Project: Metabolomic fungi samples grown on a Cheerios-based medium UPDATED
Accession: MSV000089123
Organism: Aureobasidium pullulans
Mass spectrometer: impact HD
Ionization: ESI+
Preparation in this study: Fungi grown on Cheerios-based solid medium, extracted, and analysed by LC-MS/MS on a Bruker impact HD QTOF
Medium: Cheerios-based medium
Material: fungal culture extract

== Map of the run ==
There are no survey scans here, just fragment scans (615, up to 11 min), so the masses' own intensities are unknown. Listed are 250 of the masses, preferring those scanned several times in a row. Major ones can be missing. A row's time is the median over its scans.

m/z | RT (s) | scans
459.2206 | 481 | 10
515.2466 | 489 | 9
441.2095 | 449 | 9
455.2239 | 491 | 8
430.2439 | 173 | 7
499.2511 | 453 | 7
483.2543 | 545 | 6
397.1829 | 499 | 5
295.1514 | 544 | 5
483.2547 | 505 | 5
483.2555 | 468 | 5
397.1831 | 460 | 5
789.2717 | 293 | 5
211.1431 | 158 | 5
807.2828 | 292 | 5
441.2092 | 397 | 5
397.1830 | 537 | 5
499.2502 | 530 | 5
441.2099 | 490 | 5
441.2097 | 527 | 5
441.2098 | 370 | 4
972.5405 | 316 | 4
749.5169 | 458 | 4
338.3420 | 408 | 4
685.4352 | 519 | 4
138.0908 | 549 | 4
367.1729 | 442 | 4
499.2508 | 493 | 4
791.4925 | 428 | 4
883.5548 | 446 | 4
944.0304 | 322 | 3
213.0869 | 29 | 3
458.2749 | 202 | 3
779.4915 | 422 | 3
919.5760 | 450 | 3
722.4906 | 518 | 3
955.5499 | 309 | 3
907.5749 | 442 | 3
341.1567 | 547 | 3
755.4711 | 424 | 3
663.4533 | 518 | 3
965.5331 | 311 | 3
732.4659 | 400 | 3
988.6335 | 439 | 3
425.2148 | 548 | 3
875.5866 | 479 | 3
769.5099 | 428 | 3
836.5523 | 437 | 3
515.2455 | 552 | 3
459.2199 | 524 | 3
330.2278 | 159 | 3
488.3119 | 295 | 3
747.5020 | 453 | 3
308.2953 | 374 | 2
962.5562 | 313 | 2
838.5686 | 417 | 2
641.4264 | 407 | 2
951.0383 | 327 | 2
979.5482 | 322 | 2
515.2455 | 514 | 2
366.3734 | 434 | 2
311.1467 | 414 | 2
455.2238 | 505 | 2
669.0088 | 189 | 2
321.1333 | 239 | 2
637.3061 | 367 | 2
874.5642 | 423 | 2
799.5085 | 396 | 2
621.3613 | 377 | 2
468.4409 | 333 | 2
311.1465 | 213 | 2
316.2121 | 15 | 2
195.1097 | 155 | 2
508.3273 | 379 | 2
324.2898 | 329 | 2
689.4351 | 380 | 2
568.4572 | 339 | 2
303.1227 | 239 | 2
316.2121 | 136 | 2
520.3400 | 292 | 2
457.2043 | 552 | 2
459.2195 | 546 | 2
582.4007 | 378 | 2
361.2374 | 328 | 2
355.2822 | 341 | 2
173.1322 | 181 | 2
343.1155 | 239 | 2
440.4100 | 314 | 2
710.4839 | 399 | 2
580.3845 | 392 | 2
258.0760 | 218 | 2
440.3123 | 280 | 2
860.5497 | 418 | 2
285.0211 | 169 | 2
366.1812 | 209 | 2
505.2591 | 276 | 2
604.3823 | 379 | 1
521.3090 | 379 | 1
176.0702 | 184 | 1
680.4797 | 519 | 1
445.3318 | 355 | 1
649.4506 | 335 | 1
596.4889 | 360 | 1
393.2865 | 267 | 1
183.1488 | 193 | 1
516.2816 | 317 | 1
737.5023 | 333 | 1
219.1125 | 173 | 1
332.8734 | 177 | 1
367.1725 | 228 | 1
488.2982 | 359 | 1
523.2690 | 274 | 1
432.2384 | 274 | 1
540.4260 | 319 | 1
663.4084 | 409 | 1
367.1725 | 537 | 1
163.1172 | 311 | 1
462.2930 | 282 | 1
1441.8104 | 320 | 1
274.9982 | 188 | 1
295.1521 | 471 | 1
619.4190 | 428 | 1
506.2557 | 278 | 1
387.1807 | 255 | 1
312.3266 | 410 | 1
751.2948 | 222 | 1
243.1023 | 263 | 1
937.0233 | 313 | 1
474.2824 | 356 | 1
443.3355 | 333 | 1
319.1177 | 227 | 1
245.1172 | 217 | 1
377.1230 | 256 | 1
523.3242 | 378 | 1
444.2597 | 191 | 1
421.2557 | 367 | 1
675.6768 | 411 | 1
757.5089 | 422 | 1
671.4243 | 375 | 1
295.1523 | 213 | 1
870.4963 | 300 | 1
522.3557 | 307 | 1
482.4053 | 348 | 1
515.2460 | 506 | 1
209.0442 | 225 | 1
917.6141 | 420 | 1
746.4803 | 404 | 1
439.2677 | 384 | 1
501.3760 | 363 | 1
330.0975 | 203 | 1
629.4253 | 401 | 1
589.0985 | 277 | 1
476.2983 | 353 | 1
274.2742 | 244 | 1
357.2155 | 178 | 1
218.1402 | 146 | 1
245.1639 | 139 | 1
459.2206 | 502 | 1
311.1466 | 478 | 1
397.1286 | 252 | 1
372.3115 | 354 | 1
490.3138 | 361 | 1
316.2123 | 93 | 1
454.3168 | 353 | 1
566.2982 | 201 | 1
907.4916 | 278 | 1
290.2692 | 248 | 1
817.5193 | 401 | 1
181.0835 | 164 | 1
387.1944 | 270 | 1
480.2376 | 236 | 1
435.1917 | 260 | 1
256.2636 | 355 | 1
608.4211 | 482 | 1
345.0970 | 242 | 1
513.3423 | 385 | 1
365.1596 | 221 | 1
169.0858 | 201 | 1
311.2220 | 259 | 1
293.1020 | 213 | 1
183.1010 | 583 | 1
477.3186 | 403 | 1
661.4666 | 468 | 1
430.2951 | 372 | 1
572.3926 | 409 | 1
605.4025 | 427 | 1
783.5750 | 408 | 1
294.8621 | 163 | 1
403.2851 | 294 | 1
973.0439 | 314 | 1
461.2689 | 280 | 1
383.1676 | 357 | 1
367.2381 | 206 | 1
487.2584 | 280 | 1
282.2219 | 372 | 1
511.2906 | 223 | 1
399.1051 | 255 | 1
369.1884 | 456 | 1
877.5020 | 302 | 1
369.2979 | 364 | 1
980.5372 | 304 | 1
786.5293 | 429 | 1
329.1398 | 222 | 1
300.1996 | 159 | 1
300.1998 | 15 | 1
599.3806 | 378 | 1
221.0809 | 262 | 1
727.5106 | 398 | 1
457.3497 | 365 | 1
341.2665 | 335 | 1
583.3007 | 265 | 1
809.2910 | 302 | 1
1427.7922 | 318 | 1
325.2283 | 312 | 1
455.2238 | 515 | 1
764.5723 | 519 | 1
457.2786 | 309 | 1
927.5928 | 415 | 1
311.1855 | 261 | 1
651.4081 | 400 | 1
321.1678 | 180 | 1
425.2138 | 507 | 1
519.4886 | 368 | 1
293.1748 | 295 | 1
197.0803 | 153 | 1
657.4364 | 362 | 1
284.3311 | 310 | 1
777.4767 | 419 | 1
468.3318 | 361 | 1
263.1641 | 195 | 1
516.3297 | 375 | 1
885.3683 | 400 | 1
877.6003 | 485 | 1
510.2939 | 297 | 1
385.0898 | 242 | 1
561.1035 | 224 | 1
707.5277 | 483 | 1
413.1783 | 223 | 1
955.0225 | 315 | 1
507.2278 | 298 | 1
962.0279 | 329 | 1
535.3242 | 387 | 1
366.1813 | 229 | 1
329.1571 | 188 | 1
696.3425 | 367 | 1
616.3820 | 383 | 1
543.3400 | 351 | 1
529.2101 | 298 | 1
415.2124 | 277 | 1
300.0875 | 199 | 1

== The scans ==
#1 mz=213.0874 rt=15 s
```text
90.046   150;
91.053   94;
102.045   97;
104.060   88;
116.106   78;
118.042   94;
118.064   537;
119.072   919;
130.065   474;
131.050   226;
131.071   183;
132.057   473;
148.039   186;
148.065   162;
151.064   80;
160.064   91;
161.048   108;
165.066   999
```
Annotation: [M+H]+ of C9H12N2O4; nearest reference c1cc([N+](=O)[O-])ccc1C(O)C(N)CO, or a close isomer.
Peaks: m/z 118.064 C8H8N+ (loss of CH5NO4) | m/z 119.072 C8H9N+• | m/z 148.039 C8H6NO2+ | m/z 161.048 C9H7NO2+• | m/z 165.066 C8H9N2O2+ (loss of CH4O2)

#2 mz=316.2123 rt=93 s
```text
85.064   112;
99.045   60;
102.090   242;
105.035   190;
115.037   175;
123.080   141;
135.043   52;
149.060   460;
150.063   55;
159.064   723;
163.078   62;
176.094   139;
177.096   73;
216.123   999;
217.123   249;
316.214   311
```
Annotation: Tentatively COC(=O)CCC(=O)OCCN1C(C)(C)CC(O)CC1(C)C (C16H29NO5, [M+H]+). Confidence 0.67. Likely class: Fatty Acyls. A better scan would help confirm this.
Peaks: m/z 102.090 C5H12NO+ | m/z 135.043 C8H7O2+ | m/z 149.060 C9H9O2+ | m/z 159.064 C7H11O4+ | m/z 216.123 C10H18NO4+ | m/z 217.123 C14H17O2+ | m/z 316.214 C16H30NO5+ (precursor)
Structure candidates for C16H29NO5 [M+H]+, most likely first: COC(=O)CCC(=O)OCCN1C(C)(C)CC(O)CC1(C)C, p=0.67 | C=C(CC(=O)OC)OOCCN1C(C)(C)CC(O)CC1(C)C, p=0.03 | something else, p=0.30

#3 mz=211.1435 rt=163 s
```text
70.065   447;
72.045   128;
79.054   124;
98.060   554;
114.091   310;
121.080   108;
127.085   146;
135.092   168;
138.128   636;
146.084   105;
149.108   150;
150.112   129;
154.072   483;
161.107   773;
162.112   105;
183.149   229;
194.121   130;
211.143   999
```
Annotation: [M+H]+ of C11H18N2O2; a weak lead is Cyclo(proline-leucine), CC(C)CC1NC(=O)C2CCCN2C1=O or something close to it. Confidence 0.56. Likely class: Carboxylic acids and derivatives.
Peaks: m/z 70.065 C4H8N+ | m/z 72.045 C3H6NO+ | m/z 79.054 C6H7+ | m/z 98.060 C5H8NO+ | m/z 114.091 C6H12NO+ (loss of C5H7NO) | m/z 135.092 C8H11N2+ (loss of C3H8O2) | m/z 138.128 C9H16N+ (loss of C2H3NO2) | m/z 146.084 C9H10N2+• | m/z 161.107 C10H13N2+ | m/z 183.149 C10H19N2O+ (loss of CO) | m/z 211.143 C11H19N2O2+ (precursor)

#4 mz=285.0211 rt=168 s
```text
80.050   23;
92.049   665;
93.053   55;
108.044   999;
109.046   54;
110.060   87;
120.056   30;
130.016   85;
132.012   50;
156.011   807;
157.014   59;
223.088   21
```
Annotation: Sulfachloropyridazine, C10H9ClN4O2S, [M+H]+, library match (level 2). SMILES Nc1ccc(S(=O)(=O)Nc2ccc(Cl)nn2)cc1.
Peaks: m/z 80.050 C5H6N+ | m/z 92.049 C6H6N+ (piece *c1ccc(N)cc1) | m/z 108.044 C6H6NO+ | m/z 110.060 C6H8NO+ | m/z 120.056 C6H6N3+ | m/z 130.016 C4H5ClN3+ (piece *Nc1ccc(Cl)nn1) | m/z 156.011 C6H6NO2S+ (piece *S(=O)(=O)c1ccc(N)cc1)

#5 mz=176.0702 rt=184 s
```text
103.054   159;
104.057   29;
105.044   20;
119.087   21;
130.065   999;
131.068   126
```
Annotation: Likely Indole-3-acetic acid, O=C(O)Cc1c[nH]c2ccccc12 (C10H9NO2, [M+H]+). Confidence 0.75.
Peaks: m/z 103.054 C8H7+ (loss of C2H3NO2) | m/z 130.065 C9H8N+ indolylmethyl (quinolinium)
Structure candidates for C10H9NO2 [M+H]+, most likely first: Indole-3-acetic acid, O=C(O)Cc1c[nH]c2ccccc12, p=0.75 | something else, p=0.25

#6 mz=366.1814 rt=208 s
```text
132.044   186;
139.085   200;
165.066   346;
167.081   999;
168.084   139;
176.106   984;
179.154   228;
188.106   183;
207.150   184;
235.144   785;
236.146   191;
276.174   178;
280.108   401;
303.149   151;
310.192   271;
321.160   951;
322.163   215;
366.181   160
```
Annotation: Neutral formula C21H23N3O3 ([M+H]+); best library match Brevianamide A, SMILES CC1(C)C2CC34CCCN3C(=O)C2(CC12Nc1ccccc1C2=O)NC4=O.
Peaks: m/z 132.044 C8H6NO+ | m/z 139.085 C7H11N2O+ | m/z 165.066 C8H9N2O2+ | m/z 167.081 C8H11N2O2+ | m/z 176.106 C11H14NO+ | m/z 179.154 C11H19N2+ | m/z 188.106 C12H14NO+ | m/z 235.144 C13H19N2O2+ | m/z 280.108 C16H14N3O2+ (loss of C5H10O) | m/z 303.149 C20H19N2O+ (loss of CH5NO2) | m/z 310.192 C19H24N3O+ (loss of C2O2) | m/z 321.160 C20H21N2O2+ (loss of CH3NO) | m/z 366.181 C21H24N3O3+ (precursor)

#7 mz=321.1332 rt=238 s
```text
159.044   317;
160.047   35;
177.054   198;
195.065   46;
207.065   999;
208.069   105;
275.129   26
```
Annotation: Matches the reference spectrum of mycophenolic acid. Formula C17H20O6, ion [M+H]+, structure c1(CC=C(C)CCC(=O)O)c(O)c2c(c(C)c1OC)COC2=O.
Peaks: m/z 159.044 C10H7O2+ | m/z 177.054 C10H9O3+ | m/z 195.065 C10H11O4+ (piece *c1c(O)c2c(c(C)c1OC)COC2=O) | m/z 207.065 C11H11O4+ (piece *Cc1c(O)c2c(c(C)c1OC)COC2=O)

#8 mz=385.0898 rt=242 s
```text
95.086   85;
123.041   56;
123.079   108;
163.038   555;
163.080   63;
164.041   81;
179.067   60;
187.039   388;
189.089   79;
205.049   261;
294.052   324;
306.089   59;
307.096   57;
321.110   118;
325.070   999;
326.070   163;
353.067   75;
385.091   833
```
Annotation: Likely methyl asterrate, COC(=O)c1cc(O)cc(OC)c1Oc1cc(C)cc(O)c1C(=O)OC (C18H18O8, [M+Na]+). Confidence 0.81.
Peaks: m/z 95.086 C7H11+ | m/z 163.038 C9H7O3+ | m/z 179.067 C8H12NaO3+ | m/z 187.039 C11H7O3+ | m/z 205.049 C11H9O4+ | m/z 294.052 C17H10O5+• | m/z 325.070 C18H13O6+ | m/z 385.091 C18H18NaO8+ (precursor)
Structure candidates for C18H18O8 [M+Na]+, most likely first: methyl asterrate, COC(=O)c1cc(O)cc(OC)c1Oc1cc(C)cc(O)c1C(=O)OC, p=0.81 | something else, p=0.19

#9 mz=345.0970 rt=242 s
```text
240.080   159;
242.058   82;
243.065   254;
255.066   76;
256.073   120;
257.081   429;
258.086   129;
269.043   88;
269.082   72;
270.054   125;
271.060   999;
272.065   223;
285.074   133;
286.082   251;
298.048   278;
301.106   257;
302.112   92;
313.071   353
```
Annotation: [M+H]+ of Trypacidin (C18H16O7); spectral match. COC(=O)C1=CC(=O)C=C(OC)C12Oc1cc(C)cc(OC)c1C2=O.
Peaks: m/z 243.065 C14H11O4+ | m/z 256.073 C15H12O4+• | m/z 257.081 C15H13O4+ (loss of C3H4O3) | m/z 271.060 C15H11O5+ (loss of C3H6O2) | m/z 286.082 C16H14O5+• | m/z 301.106 C17H17O5+ (loss of CO2)

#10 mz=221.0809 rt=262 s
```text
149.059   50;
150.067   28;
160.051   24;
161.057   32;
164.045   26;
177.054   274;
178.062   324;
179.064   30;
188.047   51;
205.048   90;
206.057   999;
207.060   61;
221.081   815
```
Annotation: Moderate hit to Eugenitin, COc1cc2oc(C)cc(=O)c2c(O)c1C; C12H12O4 as [M+H]+. The formula is firmer than the structure.
Peaks: m/z 149.059 C9H9O2+ (loss of C3H4O2) | m/z 177.054 C10H9O3+ (loss of C2H4O) | m/z 178.062 C10H10O3+• | m/z 205.048 C11H9O4+ (loss of CH4) | m/z 206.057 C11H10O4+• | m/z 221.081 C12H13O4+ (precursor)

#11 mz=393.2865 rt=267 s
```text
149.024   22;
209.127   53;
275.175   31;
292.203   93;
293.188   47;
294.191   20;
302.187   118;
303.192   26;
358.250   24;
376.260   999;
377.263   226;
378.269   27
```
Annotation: Tentatively CC(C)(C)C(=O)Nc1cc(NC(=O)C(C)(C)C)cc(NC(=O)C(C)(C)C)c1 (C21H33N3O3, [M+NH4]+). Confidence 0.67.
Peaks: m/z 209.127 C11H17N2O2+ | m/z 302.187 C19H26O3+• | m/z 376.260 C21H34N3O3+ (loss of NH3)
Structure candidates for C21H33N3O3 [M+NH4]+, most likely first: CC(C)(C)C(=O)Nc1cc(NC(=O)C(C)(C)C)cc(NC(=O)C(C)(C)C)c1, p=0.67 | N-[3,5-bis(2-methylbutanoylamino)phenyl]-2-methylbutanamide, CCC(C)C(=O)Nc1cc(NC(=O)C(C)CC)cc(NC(=O)C(C)CC)c1, p=0.05 | something else, p=0.28

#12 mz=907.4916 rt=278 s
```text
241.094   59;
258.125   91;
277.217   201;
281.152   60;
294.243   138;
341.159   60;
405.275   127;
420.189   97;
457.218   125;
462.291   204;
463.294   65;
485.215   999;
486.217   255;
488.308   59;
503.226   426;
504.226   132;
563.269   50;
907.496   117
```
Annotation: Likely Aselacin C, CCCCCC=CC=CC(=O)CCCCCCCC(=O)NC(CCC(N)=O)C(=O)NC1C(=O)NCCC(=O)NC(Cc2c[nH]c3ccccc23)C(=O)NC(CO)C(=O)NCC(=O)OC1C or a close isomer (C46H66N8O11, [M+H]+). Confidence 0.72.
Peaks: m/z 241.094 C10H9N8+ | m/z 281.152 C19H21O2+ | m/z 294.243 C18H32NO2+ | m/z 485.215 C27H33O8+ | m/z 907.496 C46H67N8O11+ (precursor)

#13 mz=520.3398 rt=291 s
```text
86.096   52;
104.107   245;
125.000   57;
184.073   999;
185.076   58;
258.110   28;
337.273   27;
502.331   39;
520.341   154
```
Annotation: Lipid: LPC 18:2 (C26H50NO7P, [M+H]+).
Peaks: m/z 86.096 C5H12N+ | m/z 104.107 C5H14NO+ | m/z 125.000 C2H6O4P+ | m/z 184.073 C5H15NO4P+ | m/z 520.341 C26H51NO7P+ (precursor)

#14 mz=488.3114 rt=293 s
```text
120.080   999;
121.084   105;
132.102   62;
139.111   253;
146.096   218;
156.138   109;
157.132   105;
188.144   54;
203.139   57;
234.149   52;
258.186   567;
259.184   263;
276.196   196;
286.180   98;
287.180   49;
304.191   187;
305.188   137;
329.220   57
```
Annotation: [M+H]+ of C27H41N3O5; a weak lead is Beauveriolide III, CCCCC(C)C1CC(O)=NC(Cc2ccccc2)C(O)=NC(C)C(O)=NC(C(C)CC)C(=O)O1 or something close to it. Confidence 0.51.
Peaks: m/z 120.080 C8H10N+ | m/z 132.102 C6H14NO2+ | m/z 139.111 C9H15O+ | m/z 146.096 C10H12N+ | m/z 156.138 C9H18NO+ | m/z 157.132 C8H17N2O+ | m/z 188.144 C13H18N+ | m/z 203.139 C9H19N2O3+ | m/z 234.149 C14H20NO2+ | m/z 258.186 C17H24NO+ | m/z 276.196 C17H26NO2+ | m/z 286.180 C18H24NO2+ | m/z 304.191 C18H26NO3+
Structure candidates for C27H41N3O5 [M+H]+, most likely first: Beauveriolide III, CCCCC(C)C1CC(O)=NC(Cc2ccccc2)C(O)=NC(C)C(O)=NC(C(C)CC)C(=O)O1, p=0.23 | Beauverolide I, CCCCC(C)C1CC(=O)NC(Cc2ccccc2)C(=O)NC(C)C(=O)NC(CC(C)C)C(=O)O1, p=0.13 | something else, p=0.64

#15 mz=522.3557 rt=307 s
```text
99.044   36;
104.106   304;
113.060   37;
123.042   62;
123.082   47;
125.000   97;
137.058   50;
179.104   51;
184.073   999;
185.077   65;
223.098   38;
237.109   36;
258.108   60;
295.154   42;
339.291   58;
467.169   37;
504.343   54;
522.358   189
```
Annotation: LPC 18:1, C26H52NO7P, [M+H]+; lysophosphatidylcholine by its class-specific fragments. The chain is known only by its carbons and double bonds.
Peaks: m/z 104.106 C5H14NO+ | m/z 125.000 C2H6O4P+ | m/z 184.073 C5H15NO4P+ | m/z 504.343 C26H51NO6P+ (loss of H2O) | m/z 522.358 C26H53NO7P+ (precursor)

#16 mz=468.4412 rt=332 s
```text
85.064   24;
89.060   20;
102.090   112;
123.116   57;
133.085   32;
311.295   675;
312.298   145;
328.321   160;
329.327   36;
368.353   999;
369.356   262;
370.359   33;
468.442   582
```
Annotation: [M+H]+ of C29H57NO3; a weak lead is CCCCCCCCCCCCCCCCCC(=O)OCCN1C(C)(C)CC(O)CC1(C)C or something close to it. Confidence 0.63.
Peaks: m/z 102.090 C5H12NO+ | m/z 123.116 C9H15+ | m/z 311.295 C20H39O2+ | m/z 328.321 C20H42NO2+ | m/z 368.353 C23H46NO2+ | m/z 468.442 C29H58NO3+ (precursor)

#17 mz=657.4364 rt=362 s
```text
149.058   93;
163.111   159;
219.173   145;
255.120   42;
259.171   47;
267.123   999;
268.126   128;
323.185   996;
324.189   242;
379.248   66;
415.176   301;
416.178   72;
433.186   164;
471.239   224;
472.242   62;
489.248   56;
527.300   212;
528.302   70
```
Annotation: Tentatively CC(C)(C)c1cc(CCC(=O)OCC(CO)(CO)COC(=O)CCc2cc(C(C)(C)C)c(O)c(C(C)(C)C)c2)cc(C(C)(C)C)c1O (C39H60O8, [M+H]+). Confidence 0.65. Likely class: Benzene and substituted derivatives.
Peaks: m/z 163.111 C11H15O+ | m/z 219.173 C15H23O+ | m/z 267.123 C14H19O5+ | m/z 323.185 C18H27O5+ | m/z 379.248 C22H35O5+ | m/z 433.186 C23H29O8+ | m/z 489.248 C27H37O8+ | m/z 527.300 C31H43O7+
Structure candidates for C39H60O8 [M+H]+, most likely first: CC(C)(C)c1cc(CCC(=O)OCC(CO)(CO)COC(=O)CCc2cc(C(C)(C)C)c(O)c(C(C)(C)C)c2)cc(C(C)(C)C)c1O, p=0.65 | CC(C)(C)c1cc(CCC(=O)OCC(C)(COC(=O)CCc2cc(C(C)(C)C)c(O)c(C(C)(C)C)c2)C(O)O)cc(C(C)(C)C)c1O, p=0.07 | something else, p=0.28

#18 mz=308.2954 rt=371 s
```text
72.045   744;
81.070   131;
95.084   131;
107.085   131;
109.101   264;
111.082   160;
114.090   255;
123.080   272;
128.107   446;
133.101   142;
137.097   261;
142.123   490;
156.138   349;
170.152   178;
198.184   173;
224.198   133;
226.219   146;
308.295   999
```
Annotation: Tentatively the lipid FA 18:2 amide of dimethylamine (C20H37NO, [M+H]+). Confidence 0.53.
Peaks: m/z 72.045 C3H6NO+ | m/z 81.070 C6H9+ | m/z 107.085 C8H11+ | m/z 109.101 C8H13+ | m/z 128.107 C7H14NO+ | m/z 133.101 C10H13+ | m/z 142.123 C8H16NO+ | m/z 156.138 C9H18NO+ | m/z 308.295 C20H38NO+ (precursor)

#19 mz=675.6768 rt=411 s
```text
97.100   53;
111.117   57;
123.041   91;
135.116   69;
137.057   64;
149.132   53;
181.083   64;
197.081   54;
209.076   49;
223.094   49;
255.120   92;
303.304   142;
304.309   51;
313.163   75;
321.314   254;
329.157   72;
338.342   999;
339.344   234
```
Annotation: Tentatively the lipid FA 22:1 amide (C22H43NO, [2M+H]+). This ion alone may not settle the call. Confidence 0.84.
Peaks: m/z 111.117 C8H15+ | m/z 135.116 C10H15+ | m/z 149.132 C11H17+ | m/z 303.304 C22H39+ | m/z 321.314 C22H41O+ | m/z 338.342 C22H44NO+

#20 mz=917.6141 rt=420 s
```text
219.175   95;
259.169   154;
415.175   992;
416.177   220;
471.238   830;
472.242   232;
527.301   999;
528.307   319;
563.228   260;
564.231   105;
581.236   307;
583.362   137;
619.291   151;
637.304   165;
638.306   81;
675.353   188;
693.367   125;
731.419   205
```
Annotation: Tentatively CC(C)(C)c1cc(CCC(=O)OCC(CO)(COC(=O)CCc2cc(C(C)(C)C)c(O)c(C(C)(C)C)c2)COC(=O)CCc2cc(C(C)(C)C)c(O)c(C(C)(C)C)c2)cc(C(C)(C)C)c1O (C56H84O10, [M+H]+). A better scan would help confirm this. Confidence 0.68.
Peaks: m/z 259.169 C17H23O2+ | m/z 415.175 C23H27O7+ | m/z 471.238 C27H35O7+ | m/z 527.301 C31H43O7+ | m/z 563.228 C32H35O9+ | m/z 581.236 C32H37O10+ | m/z 583.362 C35H51O7+ | m/z 619.291 C36H43O9+ | m/z 675.353 C40H51O9+
Structure candidates for C56H84O10 [M+H]+, most likely first: CC(C)(C)c1cc(CCC(=O)OCC(CO)(COC(=O)CCc2cc(C(C)(C)C)c(O)c(C(C)(C)C)c2)COC(=O)CCc2cc(C(C)(C)C)c(O)c(C(C)(C)C)c2)cc(C(C)(C)C)c1O, p=0.68 | something else, p=0.32

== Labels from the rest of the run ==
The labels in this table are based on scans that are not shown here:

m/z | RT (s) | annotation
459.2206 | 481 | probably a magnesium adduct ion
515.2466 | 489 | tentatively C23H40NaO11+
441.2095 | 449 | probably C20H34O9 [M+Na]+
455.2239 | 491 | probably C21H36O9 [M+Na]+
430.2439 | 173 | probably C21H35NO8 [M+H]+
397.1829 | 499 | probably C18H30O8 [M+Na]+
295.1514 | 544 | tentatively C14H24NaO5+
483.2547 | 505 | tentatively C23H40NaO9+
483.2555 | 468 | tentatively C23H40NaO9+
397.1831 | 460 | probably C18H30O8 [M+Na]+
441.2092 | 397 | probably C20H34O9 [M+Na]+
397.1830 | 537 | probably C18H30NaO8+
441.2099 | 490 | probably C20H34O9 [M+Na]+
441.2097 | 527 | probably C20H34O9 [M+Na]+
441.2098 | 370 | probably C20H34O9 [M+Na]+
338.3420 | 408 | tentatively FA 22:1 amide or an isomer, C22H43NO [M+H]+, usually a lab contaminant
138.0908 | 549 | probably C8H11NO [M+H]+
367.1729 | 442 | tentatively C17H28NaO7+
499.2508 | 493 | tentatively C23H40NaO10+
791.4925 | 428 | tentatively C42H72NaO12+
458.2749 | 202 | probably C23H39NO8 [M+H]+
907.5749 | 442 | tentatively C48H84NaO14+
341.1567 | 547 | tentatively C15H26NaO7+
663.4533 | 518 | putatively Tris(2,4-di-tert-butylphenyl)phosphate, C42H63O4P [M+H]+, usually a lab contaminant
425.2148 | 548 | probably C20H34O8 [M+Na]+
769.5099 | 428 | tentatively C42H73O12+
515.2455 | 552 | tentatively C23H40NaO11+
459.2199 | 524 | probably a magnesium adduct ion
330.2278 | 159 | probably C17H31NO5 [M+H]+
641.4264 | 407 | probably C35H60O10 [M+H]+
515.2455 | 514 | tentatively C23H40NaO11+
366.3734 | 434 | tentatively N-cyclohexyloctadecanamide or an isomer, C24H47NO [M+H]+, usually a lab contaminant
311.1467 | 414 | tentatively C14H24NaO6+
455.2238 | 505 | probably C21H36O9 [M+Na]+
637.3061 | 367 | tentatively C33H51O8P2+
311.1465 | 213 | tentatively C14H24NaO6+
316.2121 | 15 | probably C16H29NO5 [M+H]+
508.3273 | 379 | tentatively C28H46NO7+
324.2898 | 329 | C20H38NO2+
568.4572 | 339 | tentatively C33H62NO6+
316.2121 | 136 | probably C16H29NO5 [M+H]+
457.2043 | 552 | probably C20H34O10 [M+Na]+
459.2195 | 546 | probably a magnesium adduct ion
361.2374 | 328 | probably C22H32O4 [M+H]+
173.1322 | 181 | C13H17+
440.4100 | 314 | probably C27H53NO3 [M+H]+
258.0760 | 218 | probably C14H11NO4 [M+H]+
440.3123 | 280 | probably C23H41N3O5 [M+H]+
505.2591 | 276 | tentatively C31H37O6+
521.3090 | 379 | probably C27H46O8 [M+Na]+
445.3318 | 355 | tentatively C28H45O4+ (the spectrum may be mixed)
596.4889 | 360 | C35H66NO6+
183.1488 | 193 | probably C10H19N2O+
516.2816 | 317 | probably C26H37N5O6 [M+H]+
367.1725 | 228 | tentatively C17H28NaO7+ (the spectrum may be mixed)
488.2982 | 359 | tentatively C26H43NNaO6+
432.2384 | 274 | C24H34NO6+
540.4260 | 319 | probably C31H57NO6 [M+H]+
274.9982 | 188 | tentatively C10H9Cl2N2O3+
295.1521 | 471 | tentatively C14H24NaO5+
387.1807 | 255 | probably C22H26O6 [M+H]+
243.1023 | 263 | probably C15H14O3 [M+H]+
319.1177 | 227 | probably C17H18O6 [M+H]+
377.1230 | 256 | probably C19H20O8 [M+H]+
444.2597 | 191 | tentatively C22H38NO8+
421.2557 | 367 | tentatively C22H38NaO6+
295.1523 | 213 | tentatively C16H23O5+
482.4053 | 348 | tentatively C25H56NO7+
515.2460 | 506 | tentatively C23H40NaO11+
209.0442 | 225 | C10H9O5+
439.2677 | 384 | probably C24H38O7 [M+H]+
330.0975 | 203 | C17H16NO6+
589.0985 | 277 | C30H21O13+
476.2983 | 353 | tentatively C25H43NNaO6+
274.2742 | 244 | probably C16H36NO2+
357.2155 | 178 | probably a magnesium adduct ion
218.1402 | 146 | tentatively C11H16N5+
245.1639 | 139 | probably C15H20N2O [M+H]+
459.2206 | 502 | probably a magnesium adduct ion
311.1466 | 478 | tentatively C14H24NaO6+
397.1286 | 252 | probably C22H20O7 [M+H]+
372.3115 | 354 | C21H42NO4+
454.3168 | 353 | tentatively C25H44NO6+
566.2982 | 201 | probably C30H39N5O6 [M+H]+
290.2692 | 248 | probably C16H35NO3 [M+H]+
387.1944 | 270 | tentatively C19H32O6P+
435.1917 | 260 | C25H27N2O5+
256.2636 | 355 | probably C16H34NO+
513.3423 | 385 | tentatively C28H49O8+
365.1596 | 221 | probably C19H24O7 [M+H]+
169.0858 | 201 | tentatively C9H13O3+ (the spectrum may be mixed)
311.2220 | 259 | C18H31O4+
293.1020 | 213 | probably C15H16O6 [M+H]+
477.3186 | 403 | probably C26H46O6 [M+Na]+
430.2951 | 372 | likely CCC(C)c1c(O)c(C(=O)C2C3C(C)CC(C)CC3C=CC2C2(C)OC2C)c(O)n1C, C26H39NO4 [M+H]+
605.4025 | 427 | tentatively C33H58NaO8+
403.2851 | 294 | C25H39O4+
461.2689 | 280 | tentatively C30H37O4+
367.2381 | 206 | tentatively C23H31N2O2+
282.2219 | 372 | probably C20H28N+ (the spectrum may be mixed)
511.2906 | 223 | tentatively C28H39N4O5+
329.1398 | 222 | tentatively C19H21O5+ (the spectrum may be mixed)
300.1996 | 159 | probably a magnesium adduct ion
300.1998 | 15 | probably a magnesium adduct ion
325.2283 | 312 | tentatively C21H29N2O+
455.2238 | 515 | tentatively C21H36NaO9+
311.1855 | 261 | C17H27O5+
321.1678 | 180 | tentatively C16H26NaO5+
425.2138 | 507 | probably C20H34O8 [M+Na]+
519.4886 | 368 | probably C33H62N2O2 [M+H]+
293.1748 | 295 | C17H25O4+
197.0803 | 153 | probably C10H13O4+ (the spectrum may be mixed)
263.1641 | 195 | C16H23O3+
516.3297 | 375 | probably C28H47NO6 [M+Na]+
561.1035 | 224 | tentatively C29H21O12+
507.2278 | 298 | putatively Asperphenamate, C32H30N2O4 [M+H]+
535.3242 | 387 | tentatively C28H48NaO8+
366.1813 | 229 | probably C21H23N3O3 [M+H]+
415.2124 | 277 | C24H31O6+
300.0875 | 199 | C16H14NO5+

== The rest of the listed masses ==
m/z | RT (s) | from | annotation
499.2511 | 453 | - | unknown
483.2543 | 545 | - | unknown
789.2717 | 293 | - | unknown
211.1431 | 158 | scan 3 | tentatively Cyclo(proline-leucine) or an isomer, C11H18N2O2 [M+H]+
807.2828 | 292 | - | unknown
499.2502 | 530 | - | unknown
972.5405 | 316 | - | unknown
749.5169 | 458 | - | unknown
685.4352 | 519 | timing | probably [M+Na]+ of the molecule that gives 663.4533 (putatively Tris(2,4-di-tert-butylphenyl)phosphate), usually a lab contaminant
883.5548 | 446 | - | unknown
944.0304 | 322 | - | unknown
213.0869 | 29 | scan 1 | tentatively NC(CO)C(O)c1ccc([N+](=O)[O-])cc1 or an isomer, C9H12N2O4 [M+H]+
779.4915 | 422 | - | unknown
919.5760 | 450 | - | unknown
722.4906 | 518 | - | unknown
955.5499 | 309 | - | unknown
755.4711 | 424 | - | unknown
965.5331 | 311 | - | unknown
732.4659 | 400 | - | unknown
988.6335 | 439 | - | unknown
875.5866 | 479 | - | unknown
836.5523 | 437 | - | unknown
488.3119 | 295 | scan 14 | tentatively Beauveriolide III or an isomer, C27H41N3O5 [M+H]+
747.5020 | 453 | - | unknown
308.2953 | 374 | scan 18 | tentatively FA 18:2 amide of dimethylamine, C20H37NO [M+H]+
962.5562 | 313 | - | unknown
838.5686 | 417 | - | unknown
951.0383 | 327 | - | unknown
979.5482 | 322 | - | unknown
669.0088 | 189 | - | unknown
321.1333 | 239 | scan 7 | putatively mycophenolic acid, C17H20O6 [M+H]+
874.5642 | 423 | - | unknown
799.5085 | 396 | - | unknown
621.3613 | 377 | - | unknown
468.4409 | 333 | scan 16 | tentatively CCCCCCCCCCCCCCCCCC(=O)OCCN1C(C)(C)CC(O)CC1(C)C or an isomer, C29H57NO3 [M+H]+, usually a lab contaminant
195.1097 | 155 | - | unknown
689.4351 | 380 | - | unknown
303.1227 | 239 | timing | probably [M+H-H2O]+ of the molecule that gives 321.1333 (putatively mycophenolic acid)
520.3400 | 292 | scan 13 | LPC 18:2, C26H50NO7P [M+H]+
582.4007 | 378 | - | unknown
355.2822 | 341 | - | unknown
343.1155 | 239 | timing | probably [M+Na]+ of the molecule that gives 321.1333 (putatively mycophenolic acid)
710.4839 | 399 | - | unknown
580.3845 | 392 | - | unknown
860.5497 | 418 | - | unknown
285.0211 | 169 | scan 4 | putatively Sulfachloropyridazine, C10H9ClN4O2S [M+H]+, often an added standard
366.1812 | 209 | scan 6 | putatively Brevianamide A, C21H23N3O3 [M+H]+
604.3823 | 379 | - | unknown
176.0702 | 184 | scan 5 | likely Indole-3-acetic acid, C10H9NO2 [M+H]+
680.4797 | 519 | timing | probably [M+NH4]+ of the molecule that gives 663.4533 (putatively Tris(2,4-di-tert-butylphenyl)phosphate), usually a lab contaminant
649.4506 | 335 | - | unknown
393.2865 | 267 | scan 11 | tentatively CC(C)(C)C(=O)Nc1cc(NC(=O)C(C)(C)C)cc(NC(=O)C(C)(C)C)c1, C21H33N3O3 [M+NH4]+, usually a lab contaminant
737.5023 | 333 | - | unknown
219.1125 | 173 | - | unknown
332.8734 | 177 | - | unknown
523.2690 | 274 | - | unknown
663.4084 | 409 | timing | probably [M+Na]+ of the molecule that gives 641.4264 (C35H60O10)
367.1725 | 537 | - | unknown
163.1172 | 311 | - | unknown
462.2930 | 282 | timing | probably [M+Na]+ of the molecule that gives 440.3123 (C23H41N3O5)
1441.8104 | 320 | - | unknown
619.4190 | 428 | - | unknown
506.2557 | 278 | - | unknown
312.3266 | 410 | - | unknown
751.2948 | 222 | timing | probably [2M+Na]+ of the molecule that gives 365.1596 (C19H24O7)
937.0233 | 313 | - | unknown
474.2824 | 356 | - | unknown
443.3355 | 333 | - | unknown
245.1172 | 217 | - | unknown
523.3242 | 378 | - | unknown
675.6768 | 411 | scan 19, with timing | probably [2M+H]+ of the molecule that gives 338.3420 (tentatively FA 22:1 amide or an isomer), usually a lab contaminant
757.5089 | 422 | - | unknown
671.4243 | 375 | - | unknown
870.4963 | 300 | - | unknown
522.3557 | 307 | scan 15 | LPC 18:1, C26H52NO7P [M+H]+
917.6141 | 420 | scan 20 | tentatively CC(C)(C)c1cc(CCC(=O)OCC(CO)(COC(=O)CCc2cc(C(C)(C)C)c(O)c(C(C)(C)C)c2)COC(=O)CCc2cc(C(C)(C)C)c(O)c(C(C)(C)C)c2)cc(C(C)(C)C)c1O, C56H84O10 [M+H]+, usually a lab contaminant
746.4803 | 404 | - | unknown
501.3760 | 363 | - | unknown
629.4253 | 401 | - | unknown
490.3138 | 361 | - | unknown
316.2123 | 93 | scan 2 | tentatively COC(=O)CCC(=O)OCCN1C(C)(C)CC(O)CC1(C)C, C16H29NO5 [M+H]+, usually a lab contaminant
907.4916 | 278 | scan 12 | likely Aselacin C or an isomer, C46H66N8O11 [M+H]+
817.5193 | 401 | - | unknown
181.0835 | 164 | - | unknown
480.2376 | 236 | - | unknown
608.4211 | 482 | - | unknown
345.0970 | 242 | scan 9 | putatively Trypacidin, C18H16O7 [M+H]+
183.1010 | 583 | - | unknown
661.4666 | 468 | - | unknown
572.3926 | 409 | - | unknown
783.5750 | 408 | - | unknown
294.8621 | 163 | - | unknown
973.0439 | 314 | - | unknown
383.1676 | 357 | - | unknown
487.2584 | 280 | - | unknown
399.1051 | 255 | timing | probably [M+Na]+ of the molecule that gives 377.1230 (C19H20O8)
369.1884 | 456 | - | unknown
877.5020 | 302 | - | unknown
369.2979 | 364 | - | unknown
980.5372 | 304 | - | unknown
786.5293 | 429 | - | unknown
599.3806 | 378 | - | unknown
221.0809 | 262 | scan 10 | tentatively Eugenitin or an isomer, C12H12O4 [M+H]+
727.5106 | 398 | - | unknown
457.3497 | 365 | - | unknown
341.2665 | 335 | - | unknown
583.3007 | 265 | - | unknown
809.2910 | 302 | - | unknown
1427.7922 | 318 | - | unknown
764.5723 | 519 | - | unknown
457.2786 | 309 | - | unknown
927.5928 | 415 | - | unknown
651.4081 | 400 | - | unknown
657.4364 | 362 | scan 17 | tentatively CC(C)(C)c1cc(CCC(=O)OCC(CO)(CO)COC(=O)CCc2cc(C(C)(C)C)c(O)c(C(C)(C)C)c2)cc(C(C)(C)C)c1O, C39H60O8 [M+H]+, usually a lab contaminant
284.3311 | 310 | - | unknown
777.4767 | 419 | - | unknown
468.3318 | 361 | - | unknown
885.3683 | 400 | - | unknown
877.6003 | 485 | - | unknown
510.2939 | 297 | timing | probably [M+Na]+ of the molecule that gives 488.3119 (tentatively Beauveriolide III or an isomer)
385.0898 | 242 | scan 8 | likely methyl asterrate, C18H18O8 [M+Na]+
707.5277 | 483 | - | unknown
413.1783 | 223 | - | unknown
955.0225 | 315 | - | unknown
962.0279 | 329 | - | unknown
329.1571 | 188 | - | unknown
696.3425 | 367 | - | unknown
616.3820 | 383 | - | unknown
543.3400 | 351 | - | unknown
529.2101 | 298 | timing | probably [M+Na]+ of the molecule that gives 507.2278 (putatively Asperphenamate)

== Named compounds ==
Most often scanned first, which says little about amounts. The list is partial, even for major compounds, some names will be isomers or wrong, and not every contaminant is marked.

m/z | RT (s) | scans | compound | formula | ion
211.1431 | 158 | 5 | tentatively Cyclo(proline-leucine) or an isomer | C11H18N2O2 | [M+H]+
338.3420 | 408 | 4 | tentatively FA 22:1 amide or an isomer, usually a lab contaminant | C22H43NO | [M+H]+
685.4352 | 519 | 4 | putatively Tris(2,4-di-tert-butylphenyl)phosphate, usually a lab contaminant | C42H63O4P | probably [M+Na]+
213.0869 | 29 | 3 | tentatively NC(CO)C(O)c1ccc([N+](=O)[O-])cc1 or an isomer | C9H12N2O4 | [M+H]+
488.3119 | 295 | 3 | tentatively Beauveriolide III or an isomer | C27H41N3O5 | [M+H]+
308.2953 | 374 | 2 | tentatively FA 18:2 amide of dimethylamine | C20H37NO | [M+H]+
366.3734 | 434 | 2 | tentatively N-cyclohexyloctadecanamide or an isomer, usually a lab contaminant | C24H47NO | [M+H]+
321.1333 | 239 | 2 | putatively mycophenolic acid | C17H20O6 | [M+H]+
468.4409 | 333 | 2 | tentatively CCCCCCCCCCCCCCCCCC(=O)OCCN1C(C)(C)CC(O)CC1(C)C or an isomer, usually a lab contaminant | C29H57NO3 | [M+H]+
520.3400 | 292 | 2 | LPC 18:2 | C26H50NO7P | [M+H]+
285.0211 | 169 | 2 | putatively Sulfachloropyridazine, often an added standard | C10H9ClN4O2S | [M+H]+
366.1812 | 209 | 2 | putatively Brevianamide A | C21H23N3O3 | [M+H]+
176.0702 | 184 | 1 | likely Indole-3-acetic acid | C10H9NO2 | [M+H]+
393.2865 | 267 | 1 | tentatively CC(C)(C)C(=O)Nc1cc(NC(=O)C(C)(C)C)cc(NC(=O)C(C)(C)C)c1, usually a lab contaminant | C21H33N3O3 | [M+NH4]+
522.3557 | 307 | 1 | LPC 18:1 | C26H52NO7P | [M+H]+
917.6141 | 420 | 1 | tentatively CC(C)(C)c1cc(CCC(=O)OCC(CO)(COC(=O)CCc2cc(C(C)(C)C)c(O)c(C(C)(C)C)c2)COC(=O)CCc2cc(C(C)(C)C)c(O)c(C(C)(C)C)c2)cc(C(C)(C)C)c1O, usually a lab contaminant | C56H84O10 | [M+H]+
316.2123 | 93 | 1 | tentatively COC(=O)CCC(=O)OCCN1C(C)(C)CC(O)CC1(C)C, usually a lab contaminant | C16H29NO5 | [M+H]+
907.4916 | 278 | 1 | likely Aselacin C or an isomer | C46H66N8O11 | [M+H]+
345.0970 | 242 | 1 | putatively Trypacidin | C18H16O7 | [M+H]+
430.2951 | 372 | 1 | likely CCC(C)c1c(O)c(C(=O)C2C3C(C)CC(C)CC3C=CC2C2(C)OC2C)c(O)n1C | C26H39NO4 | [M+H]+
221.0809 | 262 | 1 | tentatively Eugenitin or an isomer | C12H12O4 | [M+H]+
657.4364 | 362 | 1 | tentatively CC(C)(C)c1cc(CCC(=O)OCC(CO)(CO)COC(=O)CCc2cc(C(C)(C)C)c(O)c(C(C)(C)C)c2)cc(C(C)(C)C)c1O, usually a lab contaminant | C39H60O8 | [M+H]+
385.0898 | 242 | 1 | likely methyl asterrate | C18H18O8 | [M+Na]+
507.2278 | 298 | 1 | putatively Asperphenamate | C32H30N2O4 | [M+H]+